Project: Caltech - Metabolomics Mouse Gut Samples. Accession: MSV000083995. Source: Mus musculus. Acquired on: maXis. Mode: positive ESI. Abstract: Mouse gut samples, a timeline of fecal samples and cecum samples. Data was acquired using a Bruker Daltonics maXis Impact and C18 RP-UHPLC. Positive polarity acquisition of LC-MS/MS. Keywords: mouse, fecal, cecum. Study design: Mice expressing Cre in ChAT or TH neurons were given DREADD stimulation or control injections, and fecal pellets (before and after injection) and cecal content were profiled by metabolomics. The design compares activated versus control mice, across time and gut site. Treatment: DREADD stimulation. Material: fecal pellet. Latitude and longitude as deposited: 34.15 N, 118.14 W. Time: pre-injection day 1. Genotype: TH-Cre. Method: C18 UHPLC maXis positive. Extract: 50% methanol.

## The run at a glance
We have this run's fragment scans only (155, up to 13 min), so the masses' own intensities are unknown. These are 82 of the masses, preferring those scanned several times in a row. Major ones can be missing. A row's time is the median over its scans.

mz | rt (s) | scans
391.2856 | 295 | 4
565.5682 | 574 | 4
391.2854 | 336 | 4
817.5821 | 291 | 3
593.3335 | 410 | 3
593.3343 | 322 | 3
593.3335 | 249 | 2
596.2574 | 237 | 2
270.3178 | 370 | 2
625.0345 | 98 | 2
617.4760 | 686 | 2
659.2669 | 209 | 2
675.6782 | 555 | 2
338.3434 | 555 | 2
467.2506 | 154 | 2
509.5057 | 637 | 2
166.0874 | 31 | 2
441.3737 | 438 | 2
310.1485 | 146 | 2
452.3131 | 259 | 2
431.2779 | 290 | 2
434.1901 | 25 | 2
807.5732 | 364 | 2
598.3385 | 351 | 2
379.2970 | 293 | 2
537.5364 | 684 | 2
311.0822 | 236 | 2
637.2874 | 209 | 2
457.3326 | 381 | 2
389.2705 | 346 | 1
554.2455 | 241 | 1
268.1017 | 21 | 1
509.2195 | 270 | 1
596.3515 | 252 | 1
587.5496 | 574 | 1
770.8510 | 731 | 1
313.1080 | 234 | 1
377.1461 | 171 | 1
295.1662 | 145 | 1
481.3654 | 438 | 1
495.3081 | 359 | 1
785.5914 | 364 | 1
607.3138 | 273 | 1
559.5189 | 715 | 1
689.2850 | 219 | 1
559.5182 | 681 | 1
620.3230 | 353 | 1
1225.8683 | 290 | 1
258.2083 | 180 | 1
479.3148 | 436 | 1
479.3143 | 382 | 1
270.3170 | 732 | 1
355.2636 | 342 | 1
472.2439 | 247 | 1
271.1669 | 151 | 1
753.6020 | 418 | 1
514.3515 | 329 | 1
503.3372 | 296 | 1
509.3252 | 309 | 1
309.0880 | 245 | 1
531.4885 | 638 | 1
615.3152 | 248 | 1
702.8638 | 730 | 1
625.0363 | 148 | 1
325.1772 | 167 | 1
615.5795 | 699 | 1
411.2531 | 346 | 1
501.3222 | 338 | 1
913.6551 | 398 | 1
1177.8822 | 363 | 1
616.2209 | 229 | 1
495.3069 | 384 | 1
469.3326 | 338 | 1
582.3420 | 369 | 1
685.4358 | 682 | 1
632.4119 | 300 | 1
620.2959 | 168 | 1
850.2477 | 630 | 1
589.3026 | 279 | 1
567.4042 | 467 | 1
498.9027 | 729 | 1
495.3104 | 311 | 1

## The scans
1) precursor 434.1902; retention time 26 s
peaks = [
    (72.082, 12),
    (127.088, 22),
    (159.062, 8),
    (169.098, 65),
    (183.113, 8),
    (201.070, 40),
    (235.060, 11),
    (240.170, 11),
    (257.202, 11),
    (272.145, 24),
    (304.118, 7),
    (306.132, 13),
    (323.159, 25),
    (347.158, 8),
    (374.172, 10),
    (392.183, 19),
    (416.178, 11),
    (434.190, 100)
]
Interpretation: Likely formula C17H31N5O4S2 ([M+H]+, ion C17H32N5O4S2+). This scan alone may not settle the call.
Peaks: m/z 72.082 C4H10N+; m/z 127.088 C6H11N2O+; m/z 169.098 C8H13N2O2+; m/z 183.113 C9H15N2O2+; m/z 272.145 C12H22N3O2S+; m/z 306.132 C12H24N3O2S2+; m/z 323.159 C12H27N4O2S2+; m/z 347.158 C14H27N4O2S2+ (loss of C3H5NO2); m/z 374.172 C15H28N5O2S2+ (loss of C2H4O2); m/z 434.190 C17H32N5O4S2+ precursor

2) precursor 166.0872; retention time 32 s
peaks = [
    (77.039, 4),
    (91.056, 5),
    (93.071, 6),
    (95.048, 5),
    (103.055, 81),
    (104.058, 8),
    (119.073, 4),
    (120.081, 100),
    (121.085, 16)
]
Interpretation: Phenylalanine, C9H11NO2, [M+H]+, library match (level 2). SMILES NC(Cc1ccccc1)C(=O)O. Belongs to Organic acids and derivatives / Carboxylic acids and derivatives.
Peaks: m/z 91.056 C7H7+ benzyl/tropylium; m/z 93.071 C7H9+ from *Cc1ccccc1; m/z 103.055 C8H7+ (loss of CH5NO2); m/z 120.081 C8H10N+ phenylalanine immonium

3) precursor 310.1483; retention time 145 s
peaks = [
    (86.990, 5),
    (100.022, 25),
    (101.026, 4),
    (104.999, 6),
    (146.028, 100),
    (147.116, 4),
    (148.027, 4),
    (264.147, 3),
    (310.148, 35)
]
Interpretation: Likely formula C16H23NO3S ([M+H]+, ion C16H24NO3S+). Likely class: Carboxylic acids and derivatives. This scan alone may not settle the call.
Possible structures for C16H23NO3S [M+H]+ (probability): CCC(C)(C)c1ccc(OCC2NC(C(=O)O)CS2)cc1 (0.13); Cc1ccc(C(C)(C)C)c(OCC2NC(C(=O)O)CS2)c1 (0.03); none of these (0.84)
Peaks: m/z 86.990 C3H3OS+; m/z 100.022 C4H6NS+; m/z 146.028 C5H8NO2S+; m/z 310.148 C16H24NO3S+ precursor

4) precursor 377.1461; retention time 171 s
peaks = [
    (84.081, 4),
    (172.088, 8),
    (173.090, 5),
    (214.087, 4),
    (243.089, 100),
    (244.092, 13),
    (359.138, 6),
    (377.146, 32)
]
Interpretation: [M+H]+ of C17H20N4O6, probably Riboflavin, Cc1cc2nc3c(=O)[nH]c(=O)nc-3n(CC(O)C(O)C(O)CO)c2cc1C.
Possible structures for C17H20N4O6 [M+H]+ (probability): Riboflavin, Cc1cc2nc3c(=O)[nH]c(=O)nc-3n(CC(O)C(O)C(O)CO)c2cc1C (0.89); none of these (0.11)
Peaks: m/z 172.088 C10H10N3+; m/z 214.087 C13H12NO2+; m/z 359.138 C17H19N4O5+ (loss of H2O); m/z 377.146 C17H21N4O6+ precursor

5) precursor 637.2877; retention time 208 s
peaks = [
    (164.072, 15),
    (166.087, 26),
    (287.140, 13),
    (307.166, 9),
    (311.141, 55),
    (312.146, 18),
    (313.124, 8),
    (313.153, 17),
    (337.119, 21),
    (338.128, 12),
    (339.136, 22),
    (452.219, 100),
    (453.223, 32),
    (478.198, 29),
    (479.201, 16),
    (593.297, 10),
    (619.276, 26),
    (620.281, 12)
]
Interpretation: Likely formula C33H40N4O9 ([M+H]+, ion C33H41N4O9+).
Possible structures for C33H40N4O9 [M+H]+ (probability): CC1=C(CCC(=O)O)C(=Cc2[nH]c(CC3NC(=O)C(C(O)CO)=C3C)c(C)c2CCC(=O)O)N=C1C=C1NC(=O)C(C)=C1CCO (in silico) (0.06); Cc1c(C=O)[nH]c(Cc2[nH]c3c(c2C)C(=O)C(C(=O)O)C3c2[nH]c(CC3NC(=O)C(CO)C3C)c(C)c2CCC(=O)O)c1CCO (in silico) (0.04); none of these (0.90)
Peaks: m/z 164.072 C9H10NO2+; m/z 166.087 C9H12NO2+; m/z 287.140 C16H19N2O3+; m/z 307.166 C16H23N2O4+; m/z 311.141 C18H19N2O3+; m/z 313.124 C22H17O2+; m/z 337.119 C19H17N2O4+; m/z 338.128 C16H20NO7+; m/z 339.136 C19H19N2O4+; m/z 478.198 C26H28N3O6+; m/z 479.201 C30H27N2O4+

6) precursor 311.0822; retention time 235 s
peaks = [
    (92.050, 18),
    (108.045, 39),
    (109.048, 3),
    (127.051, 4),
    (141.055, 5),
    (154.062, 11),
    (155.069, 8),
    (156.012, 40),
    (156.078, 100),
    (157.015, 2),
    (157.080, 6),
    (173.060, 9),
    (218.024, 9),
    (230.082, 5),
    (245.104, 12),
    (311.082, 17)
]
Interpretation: [M+H]+ of C12H14N4O4S, probably Sulfadimethoxine, COc1cc(NS(=O)(=O)c2ccc(N)cc2)nc(OC)n1. Likely class: Benzene and substituted derivatives.
Possible structures for C12H14N4O4S [M+H]+ (probability): Sulfadimethoxine, COc1cc(NS(=O)(=O)c2ccc(N)cc2)nc(OC)n1 (0.79); sulphamoprine, COc1cc(OC)nc(NS(=O)(=O)c2ccc(N)cc2)n1 (0.09); Sulfadoxine, COc1ncnc(NS(=O)(=O)c2ccc(N)cc2)c1OC (0.05); none of these (0.07)
Peaks: m/z 92.050 C6H6N+ from *c1ccc(N)cc1; m/z 108.045 C6H6NO+; m/z 141.055 C7H9O3+; m/z 154.062 C6H8N3O2+ from *Nc1cc(OC)nc(OC)n1; m/z 156.012 C6H6NO2S+ from *S(=O)(=O)c1ccc(N)cc1; m/z 156.078 C6H10N3O2+ from *Nc1cc(OC)nc(OC)n1; m/z 218.024 C6H8N3O4S+ from *S(=O)(=O)Nc1cc(OC)nc(OC)n1; m/z 245.104 C12H13N4O2+ (loss of H2O2S); m/z 311.082 C12H15N4O4S+ precursor

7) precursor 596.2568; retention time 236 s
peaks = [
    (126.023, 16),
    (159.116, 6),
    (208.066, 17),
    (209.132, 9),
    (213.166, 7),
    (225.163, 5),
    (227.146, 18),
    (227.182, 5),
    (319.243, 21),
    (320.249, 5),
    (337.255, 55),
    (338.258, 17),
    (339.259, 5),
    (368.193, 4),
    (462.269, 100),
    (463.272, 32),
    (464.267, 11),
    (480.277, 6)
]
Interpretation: Tentatively 3-Sulfocholyltaurine, CC(CCC(=O)NCCS(=O)(=O)O)C1CCC2C3C(O)CC4CC(OS(=O)(=O)O)CCC4(C)C3CC(O)C12C or a related isomer (C26H45NO10S2, [M+H]+). Likely class: Steroids and steroid derivatives.
Possible structures for C26H45NO10S2 [M+H]+ (probability): 3-Sulfocholyltaurine, CC(CCC(=O)NCCS(=O)(=O)O)C1CCC2C3C(O)CC4CC(OS(=O)(=O)O)CCC4(C)C3CC(O)C12C (0.40); CC(CCC(=O)NCCS(=O)(=O)O)C1CCC2C3C(OS(=O)(=O)O)CC4CC(O)CCC4(C)C3CC(O)C12C (0.13); CC(CCC(=O)NCCS(=O)(=O)O)C1CCC2C3C(OS(=O)(=O)O)C(O)C4CC(O)CCC4(C)C3CCC12C (0.06); none of these (0.41)
Peaks: m/z 126.023 C2H8NO3S+; m/z 208.066 C7H14NO4S+; m/z 213.166 C16H21+; m/z 227.146 C16H19O+; m/z 227.182 C17H23+; m/z 319.243 C24H31+; m/z 337.255 C24H33O+; m/z 464.267 C25H38NO7+

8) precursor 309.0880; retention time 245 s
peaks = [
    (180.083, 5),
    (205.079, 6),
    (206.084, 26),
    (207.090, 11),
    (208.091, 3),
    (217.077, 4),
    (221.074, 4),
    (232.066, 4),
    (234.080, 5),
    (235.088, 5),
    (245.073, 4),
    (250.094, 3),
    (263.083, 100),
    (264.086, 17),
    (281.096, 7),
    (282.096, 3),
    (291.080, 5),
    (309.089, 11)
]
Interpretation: [M+H]+ of C17H12N2O4, probably Flazin, O=C(O)c1cc2c([nH]c3ccccc32)c(-c2ccc(CO)o2)n1. Likely class: Harmala alkaloids.
Possible structures for C17H12N2O4 [M+H]+ (probability): Flazin, O=C(O)c1cc2c([nH]c3ccccc32)c(-c2ccc(CO)o2)n1 (0.81); none of these (0.19)
Peaks: m/z 180.083 C13H10N+; m/z 221.074 C14H9N2O+ (loss of C3H4O3); m/z 235.088 C15H11N2O+ (loss of C2H2O3); m/z 263.083 C16H11N2O2+ (loss of CH2O2); m/z 291.080 C17H11N2O3+ (loss of H2O); m/z 309.089 C17H13N2O4+ precursor

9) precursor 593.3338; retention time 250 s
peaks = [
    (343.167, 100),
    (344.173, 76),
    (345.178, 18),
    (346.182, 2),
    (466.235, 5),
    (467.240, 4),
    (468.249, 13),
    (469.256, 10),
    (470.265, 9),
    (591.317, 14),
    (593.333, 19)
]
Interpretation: Likely formula C33H44N4O6 ([M+H]+, ion C33H45N4O6+). Likely class: Tetrapyrroles and derivatives.
Possible structures for C33H44N4O6 [M+H]+ (probability): CCC1=C(C)C(=O)NC1CC1=NC(=Cc2[nH]c(CC3NC(=O)C(CC)C3C)c(C)c2CCC(=O)O)C(CCC(=O)O)=C1C (in silico) (0.12); CCC=C(C)C(Cc1[nH]c(C=C2N=C(CC3NC(=O)C(C)=C3CC)C(C)=C2CCC(=O)O)c(CCC(=O)O)c1C)NC=O (0.04); none of these (0.84)
Peaks: m/z 343.167 C19H23N2O4+; m/z 344.173 C14H24N4O6+•; m/z 466.235 C26H32N3O5+; m/z 593.333 C33H45N4O6+ precursor

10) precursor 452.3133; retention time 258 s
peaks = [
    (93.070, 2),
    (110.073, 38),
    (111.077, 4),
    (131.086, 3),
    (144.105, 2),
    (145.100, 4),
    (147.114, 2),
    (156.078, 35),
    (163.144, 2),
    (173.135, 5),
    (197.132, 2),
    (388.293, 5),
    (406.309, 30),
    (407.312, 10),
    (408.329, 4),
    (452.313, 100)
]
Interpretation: Likely formula C24H41N3O5 ([M+H]+, ion C24H42N3O5+). Likely class: Carboxylic acids and derivatives.
Possible structures for C24H41N3O5 [M+H]+ (probability): O=C(O)CCCCCCCCCCCCCCCCC(=O)NC(Cc1cnc[nH]1)C(=O)O (in silico) (0.12); O=C(CCCCCCCC1OC1CCCCCCCCO)NC(Cc1cnc[nH]1)C(=O)O (in silico) (0.04); none of these (0.84)
Peaks: m/z 93.070 C7H9+; m/z 110.073 C5H8N3+; m/z 131.086 C10H11+; m/z 147.114 C6H15N2O2+; m/z 156.078 C6H10N3O2+; m/z 173.135 C13H17+; m/z 406.309 C23H40N3O3+ (loss of CH2O2); m/z 452.313 C24H42N3O5+ precursor

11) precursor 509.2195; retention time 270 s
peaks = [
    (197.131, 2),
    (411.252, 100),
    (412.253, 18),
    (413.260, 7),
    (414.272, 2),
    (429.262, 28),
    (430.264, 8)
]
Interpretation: Likely formula C24H38O8S ([M+Na]+, ion C24H38NaO8S+). Likely class: Steroids and steroid derivatives.
Possible structures for C24H38O8S [M+Na]+ (probability): CC(CCC(=O)O)C1CCC2C3C(O)CC4CC(OS(=O)(=O)O)CCC4(C)C3CC(=O)C12C (in silico) (0.13); CC(CCC(=O)O)C1CCC2C3C(OS(=O)(=O)O)CC4CC(=O)CCC4(C)C3CC(O)C12C (0.13); CC(CCC(=O)O)C1CCC2C3C(=O)CC4CC(O)CCC4(C)C3CC(OS(=O)(=O)O)C12C (in silico) (0.03); none of these (0.71)
Peaks: m/z 411.252 C24H36NaO4+ (loss of H2O4S); m/z 429.262 C24H38NaO5+ (loss of SO3)

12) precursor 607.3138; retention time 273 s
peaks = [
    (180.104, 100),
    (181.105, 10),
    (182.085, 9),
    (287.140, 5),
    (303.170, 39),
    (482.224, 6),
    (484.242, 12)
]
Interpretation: Likely formula C33H42N4O7 ([M+H]+, ion C33H43N4O7+). Likely class: Tetrapyrroles and derivatives.
Peaks: m/z 180.104 C10H14NO2+; m/z 287.140 C16H19N2O3+

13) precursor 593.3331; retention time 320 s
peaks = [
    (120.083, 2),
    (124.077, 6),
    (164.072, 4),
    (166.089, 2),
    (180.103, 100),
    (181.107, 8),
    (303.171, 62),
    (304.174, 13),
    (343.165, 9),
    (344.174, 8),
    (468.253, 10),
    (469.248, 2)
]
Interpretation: Tentatively Urobilinogen, CCC1=C(C)C(Cc2[nH]c(Cc3[nH]c(CC4NC(=O)C(C)=C4CC)c(C)c3CCC(=O)O)c(CCC(=O)O)c2C)NC1=O (C33H44N4O6, [M+H]+).
Possible structures for C33H44N4O6 [M+H]+ (probability): Urobilinogen, CCC1=C(C)C(Cc2[nH]c(Cc3[nH]c(CC4NC(=O)C(C)=C4CC)c(C)c3CCC(=O)O)c(CCC(=O)O)c2C)NC1=O (0.69); CCC1=C(C)C(Cc2[nH]c(Cc3[nH]c(CC4NC(=O)C(CC)=C4C)c(C)c3CCC(=O)O)c(CCC(=O)O)c2C)NC1=O (0.06); none of these (0.25)
Peaks: m/z 124.077 C7H10NO+; m/z 164.072 C9H10NO2+; m/z 180.103 C10H14NO2+; m/z 303.171 C17H23N2O3+; m/z 343.165 C14H23N4O6+; m/z 468.253 C26H34N3O5+

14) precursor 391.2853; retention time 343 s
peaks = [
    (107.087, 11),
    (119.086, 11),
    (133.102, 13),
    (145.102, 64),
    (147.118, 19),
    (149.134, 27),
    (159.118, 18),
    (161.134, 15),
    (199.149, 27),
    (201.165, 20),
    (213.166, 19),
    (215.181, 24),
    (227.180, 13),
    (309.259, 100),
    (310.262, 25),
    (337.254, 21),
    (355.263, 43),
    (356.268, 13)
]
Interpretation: 12-Ketolithocholic acid, C24H38O4, [M+H]+, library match (level 2). SMILES CC(CCC(=O)O)C1CCC2C3CCC4CC(O)CCC4(C)C3CC(=O)C12C. Compound class: Steroids and steroid derivatives.
Peaks: m/z 107.087 C8H11+; m/z 119.086 C9H11+; m/z 133.102 C10H13+; m/z 145.102 C11H13+; m/z 147.118 C11H15+; m/z 149.134 C11H17+; m/z 159.118 C12H15+; m/z 161.134 C12H17+; m/z 199.149 C15H19+; m/z 201.165 C15H21+; m/z 213.166 C16H21+; m/z 215.181 C16H23+; m/z 227.180 C17H23+; m/z 309.259 C23H33+; m/z 337.254 C24H33O+ (loss of 3 H2O); m/z 355.263 C24H35O2+ (loss of 2 H2O)

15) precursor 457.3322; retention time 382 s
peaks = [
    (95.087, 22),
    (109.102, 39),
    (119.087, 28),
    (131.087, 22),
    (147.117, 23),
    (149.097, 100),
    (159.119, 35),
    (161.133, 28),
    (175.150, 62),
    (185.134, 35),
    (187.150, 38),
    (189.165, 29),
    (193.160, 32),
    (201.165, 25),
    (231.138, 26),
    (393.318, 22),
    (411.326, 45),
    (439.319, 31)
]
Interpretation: Likely formula C29H44O4 ([M+H]+, ion C29H45O4+).
Possible structures for C29H44O4 [M+H]+ (probability): 30-Norhederagenin, C=C1CCC2(C(=O)O)CCC3(C)C(=CCC4C5(C)CCC(O)C(C)(CO)C5CCC43C)C2C1 (0.11); CC(C)=CCCC1=C2C(CC3(C)C2CC(O)C2C4(C)CCC(O)C(C)C4CCC23C)OC1=O (0.04); none of these (0.85)
Peaks: m/z 95.087 C7H11+; m/z 109.102 C8H13+; m/z 119.087 C9H11+; m/z 131.087 C10H11+; m/z 147.117 C11H15+; m/z 149.097 C10H13O+; m/z 159.119 C12H15+; m/z 161.133 C12H17+; m/z 175.150 C13H19+; m/z 185.134 C14H17+; m/z 187.150 C14H19+; m/z 189.165 C14H21+; m/z 193.160 C13H21O+; m/z 201.165 C15H21+; m/z 393.318 C28H41O+ (loss of CH2O2 + H2O); m/z 411.326 C28H43O2+ (loss of CH2O2)

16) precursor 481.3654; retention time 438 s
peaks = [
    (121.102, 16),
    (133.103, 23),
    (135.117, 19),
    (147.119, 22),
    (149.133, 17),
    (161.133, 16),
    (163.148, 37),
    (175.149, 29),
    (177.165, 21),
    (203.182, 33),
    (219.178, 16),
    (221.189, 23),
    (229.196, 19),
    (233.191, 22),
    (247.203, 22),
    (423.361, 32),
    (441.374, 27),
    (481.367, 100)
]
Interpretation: Likely formula C30H50O3 ([M+Na]+, ion C30H50NaO3+).
Peaks: m/z 121.102 C9H13+; m/z 133.103 C10H13+; m/z 149.133 C11H17+; m/z 161.133 C12H17+; m/z 175.149 C13H19+; m/z 177.165 C13H21+; m/z 203.182 C15H23+; m/z 221.189 C13H26NaO+; m/z 229.196 C17H25+; m/z 233.191 C16H25O+; m/z 247.203 C15H28NaO+; m/z 423.361 C28H48NaO+ (loss of C2H2O2); m/z 481.367 C30H50NaO3+ precursor

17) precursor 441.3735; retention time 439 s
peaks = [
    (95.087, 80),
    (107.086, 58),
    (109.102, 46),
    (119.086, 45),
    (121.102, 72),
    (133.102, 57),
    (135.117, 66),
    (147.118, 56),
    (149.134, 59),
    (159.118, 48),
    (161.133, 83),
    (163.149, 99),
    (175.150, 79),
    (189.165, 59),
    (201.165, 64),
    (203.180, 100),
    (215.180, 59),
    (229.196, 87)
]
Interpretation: Comes out with scan 16, and the two masses fit one molecule, C30H50O3, as [M+Na]+ there and [M+H-H2O]+ here. Going by this scan only: Level 2: Soyaspongenol C | C30H48O2 | [M+H]+ | CC1(C)C=CC2(C)CCC3(C)C(=CCC4C5(C)CCC(O)C(C)(CO)C5CCC43C)C2C1.
Peaks: m/z 95.087 C7H11+; m/z 107.086 C8H11+; m/z 109.102 C8H13+; m/z 119.086 C9H11+; m/z 121.102 C9H13+; m/z 133.102 C10H13+; m/z 135.117 C10H15+; m/z 147.118 C11H15+; m/z 149.134 C11H17+; m/z 159.118 C12H15+; m/z 161.133 C12H17+; m/z 163.149 C12H19+; m/z 175.150 C13H19+; m/z 189.165 C14H21+; m/z 201.165 C15H21+; m/z 203.180 C15H23+; m/z 215.180 C16H23+; m/z 229.196 C17H25+

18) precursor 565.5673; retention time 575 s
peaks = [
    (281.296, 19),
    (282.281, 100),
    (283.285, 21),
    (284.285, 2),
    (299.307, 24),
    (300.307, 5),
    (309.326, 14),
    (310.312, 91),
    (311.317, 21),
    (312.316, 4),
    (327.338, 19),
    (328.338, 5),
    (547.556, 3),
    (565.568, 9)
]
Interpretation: [M+H]+ of C36H72N2O2; probably N-[2-(hexadecanoylamino)ethyl]octadecanamide, CCCCCCCCCCCCCCCCCC(=O)NCCNC(=O)CCCCCCCCCCCCCCC or a near isomer.
Peaks: m/z 281.296 C18H37N2+; m/z 282.281 C18H36NO+; m/z 299.307 C18H39N2O+; m/z 310.312 C20H40NO+; m/z 327.338 C20H43N2O+; m/z 565.568 C36H73N2O2+ precursor

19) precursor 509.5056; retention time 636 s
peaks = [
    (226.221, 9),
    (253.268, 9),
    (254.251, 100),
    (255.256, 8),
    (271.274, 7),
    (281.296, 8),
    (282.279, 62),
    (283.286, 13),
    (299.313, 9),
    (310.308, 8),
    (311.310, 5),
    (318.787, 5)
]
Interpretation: [M+H]+ of C32H64N2O2; probably N-[2-(tetradecanoylamino)ethyl]hexadecanamide, CCCCCCCCCCCCCCCC(=O)NCCNC(=O)CCCCCCCCCCCCC or a near isomer. This scan alone may not settle the call.
Peaks: m/z 254.251 C16H32NO+; m/z 281.296 C18H37N2+; m/z 311.310 C19H39N2O+

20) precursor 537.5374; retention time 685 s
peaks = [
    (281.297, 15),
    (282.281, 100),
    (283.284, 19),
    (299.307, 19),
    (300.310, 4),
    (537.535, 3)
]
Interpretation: Tentatively N-[2-(hexadecanoylamino)ethyl]hexadecanamide, CCCCCCCCCCCCCCCC(=O)NCCNC(=O)CCCCCCCCCCCCCCC or a related isomer (C34H68N2O2, [M+H]+).
Peaks: m/z 281.297 C18H37N2+; m/z 282.281 C18H36NO+; m/z 299.307 C18H39N2O+; m/z 537.535 C34H69N2O2+ precursor

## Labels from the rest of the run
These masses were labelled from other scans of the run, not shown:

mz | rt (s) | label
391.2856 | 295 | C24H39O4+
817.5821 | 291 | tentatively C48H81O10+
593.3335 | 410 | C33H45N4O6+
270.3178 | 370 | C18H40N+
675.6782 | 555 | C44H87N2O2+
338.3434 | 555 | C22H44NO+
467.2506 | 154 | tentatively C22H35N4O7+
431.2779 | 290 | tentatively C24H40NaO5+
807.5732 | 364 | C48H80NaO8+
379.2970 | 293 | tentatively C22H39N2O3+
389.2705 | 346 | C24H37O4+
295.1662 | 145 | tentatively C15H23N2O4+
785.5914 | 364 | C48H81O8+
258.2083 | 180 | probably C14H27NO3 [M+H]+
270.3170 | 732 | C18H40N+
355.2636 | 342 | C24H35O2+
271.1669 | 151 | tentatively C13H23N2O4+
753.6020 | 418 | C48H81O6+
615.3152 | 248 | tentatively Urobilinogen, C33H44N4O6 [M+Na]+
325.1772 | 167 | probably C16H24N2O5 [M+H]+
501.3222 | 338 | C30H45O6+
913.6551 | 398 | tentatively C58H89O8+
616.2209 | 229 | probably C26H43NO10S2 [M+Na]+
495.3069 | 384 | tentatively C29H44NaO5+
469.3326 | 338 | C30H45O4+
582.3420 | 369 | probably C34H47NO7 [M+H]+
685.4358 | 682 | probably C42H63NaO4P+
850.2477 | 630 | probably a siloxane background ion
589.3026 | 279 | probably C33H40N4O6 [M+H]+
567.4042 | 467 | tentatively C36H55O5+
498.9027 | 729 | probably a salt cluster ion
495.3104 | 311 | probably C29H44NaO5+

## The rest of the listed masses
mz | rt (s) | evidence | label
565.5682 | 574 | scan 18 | likely N-[2-(hexadecanoylamino)ethyl]octadecanamide or an isomer, C36H72N2O2 [M+H]+, usually a lab contaminant
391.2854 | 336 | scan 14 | putatively 12-Ketolithocholic acid, C24H38O4 [M+H]+
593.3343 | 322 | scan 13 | tentatively Urobilinogen, C33H44N4O6 [M+H]+
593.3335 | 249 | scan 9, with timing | probably [M+H]+ of the molecule that gives 615.3152 (tentatively Urobilinogen)
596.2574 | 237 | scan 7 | tentatively 3-Sulfocholyltaurine or an isomer, C26H45NO10S2 [M+H]+
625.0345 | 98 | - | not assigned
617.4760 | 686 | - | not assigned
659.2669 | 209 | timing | probably [M+Na]+ of the molecule that gives 637.2874 (C33H40N4O9)
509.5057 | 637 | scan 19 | likely N-[2-(tetradecanoylamino)ethyl]hexadecanamide or an isomer, C32H64N2O2 [M+H]+, usually a lab contaminant
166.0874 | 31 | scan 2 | putatively Phenylalanine, C9H11NO2 [M+H]+
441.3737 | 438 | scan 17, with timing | putatively Soyaspongenol C, C30H48O2 [M+H]+, though it may just be [M+H-H2O]+ of the molecule that gives 481.3654 (C30H50O3)
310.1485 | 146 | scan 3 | probably C16H23NO3S [M+H]+
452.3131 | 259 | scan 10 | probably C24H41N3O5 [M+H]+
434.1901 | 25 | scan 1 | probably C17H31N5O4S2 [M+H]+
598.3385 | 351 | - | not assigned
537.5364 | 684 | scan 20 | tentatively N-[2-(hexadecanoylamino)ethyl]hexadecanamide or an isomer, C34H68N2O2 [M+H]+, usually a lab contaminant
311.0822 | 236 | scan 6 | likely Sulfadimethoxine, C12H14N4O4S [M+H]+, often an added standard
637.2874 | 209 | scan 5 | probably C33H40N4O9 [M+H]+
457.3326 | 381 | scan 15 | probably C29H44O4 [M+H]+
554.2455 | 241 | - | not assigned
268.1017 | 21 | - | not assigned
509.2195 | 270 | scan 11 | probably C24H38O8S [M+Na]+
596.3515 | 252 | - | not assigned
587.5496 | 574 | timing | probably [M+Na]+ of the molecule that gives 565.5682 (likely N-[2-(hexadecanoylamino)ethyl]octadecanamide or an isomer), usually a lab contaminant
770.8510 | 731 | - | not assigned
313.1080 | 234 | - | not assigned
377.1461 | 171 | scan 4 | likely Riboflavin, C17H20N4O6 [M+H]+
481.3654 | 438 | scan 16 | probably C30H50O3 [M+Na]+
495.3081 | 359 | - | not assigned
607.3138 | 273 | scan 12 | probably C33H42N4O7 [M+H]+
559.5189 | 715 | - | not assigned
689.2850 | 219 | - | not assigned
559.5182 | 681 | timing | probably [M+Na]+ of the molecule that gives 537.5364 (tentatively N-[2-(hexadecanoylamino)ethyl]hexadecanamide or an isomer), usually a lab contaminant
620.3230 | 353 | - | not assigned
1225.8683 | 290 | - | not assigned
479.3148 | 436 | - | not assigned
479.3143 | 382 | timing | probably [M+Na]+ of the molecule that gives 457.3326 (C29H44O4)
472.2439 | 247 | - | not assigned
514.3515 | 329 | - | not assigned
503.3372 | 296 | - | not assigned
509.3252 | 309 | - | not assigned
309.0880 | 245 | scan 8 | likely Flazin, C17H12N2O4 [M+H]+
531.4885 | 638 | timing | probably [M+Na]+ of the molecule that gives 509.5057 (C32H64N2O2), usually a lab contaminant
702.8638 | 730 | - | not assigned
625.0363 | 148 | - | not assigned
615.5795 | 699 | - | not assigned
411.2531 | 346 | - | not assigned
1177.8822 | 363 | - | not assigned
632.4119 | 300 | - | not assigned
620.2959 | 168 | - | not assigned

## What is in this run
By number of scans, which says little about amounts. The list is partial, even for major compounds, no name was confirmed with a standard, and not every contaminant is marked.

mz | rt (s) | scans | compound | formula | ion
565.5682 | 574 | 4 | likely N-[2-(hexadecanoylamino)ethyl]octadecanamide or an isomer, usually a lab contaminant | C36H72N2O2 | [M+H]+
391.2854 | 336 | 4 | putatively 12-Ketolithocholic acid | C24H38O4 | [M+H]+
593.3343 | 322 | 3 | tentatively Urobilinogen | C33H44N4O6 | [M+H]+
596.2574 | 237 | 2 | tentatively 3-Sulfocholyltaurine or an isomer | C26H45NO10S2 | [M+H]+
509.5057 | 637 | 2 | likely N-[2-(tetradecanoylamino)ethyl]hexadecanamide or an isomer, usually a lab contaminant | C32H64N2O2 | [M+H]+
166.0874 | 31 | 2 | putatively Phenylalanine | C9H11NO2 | [M+H]+
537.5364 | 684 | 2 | tentatively N-[2-(hexadecanoylamino)ethyl]hexadecanamide or an isomer, usually a lab contaminant | C34H68N2O2 | [M+H]+
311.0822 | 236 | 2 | likely Sulfadimethoxine, often an added standard | C12H14N4O4S | [M+H]+
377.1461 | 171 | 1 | likely Riboflavin | C17H20N4O6 | [M+H]+
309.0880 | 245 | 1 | likely Flazin | C17H12N2O4 | [M+H]+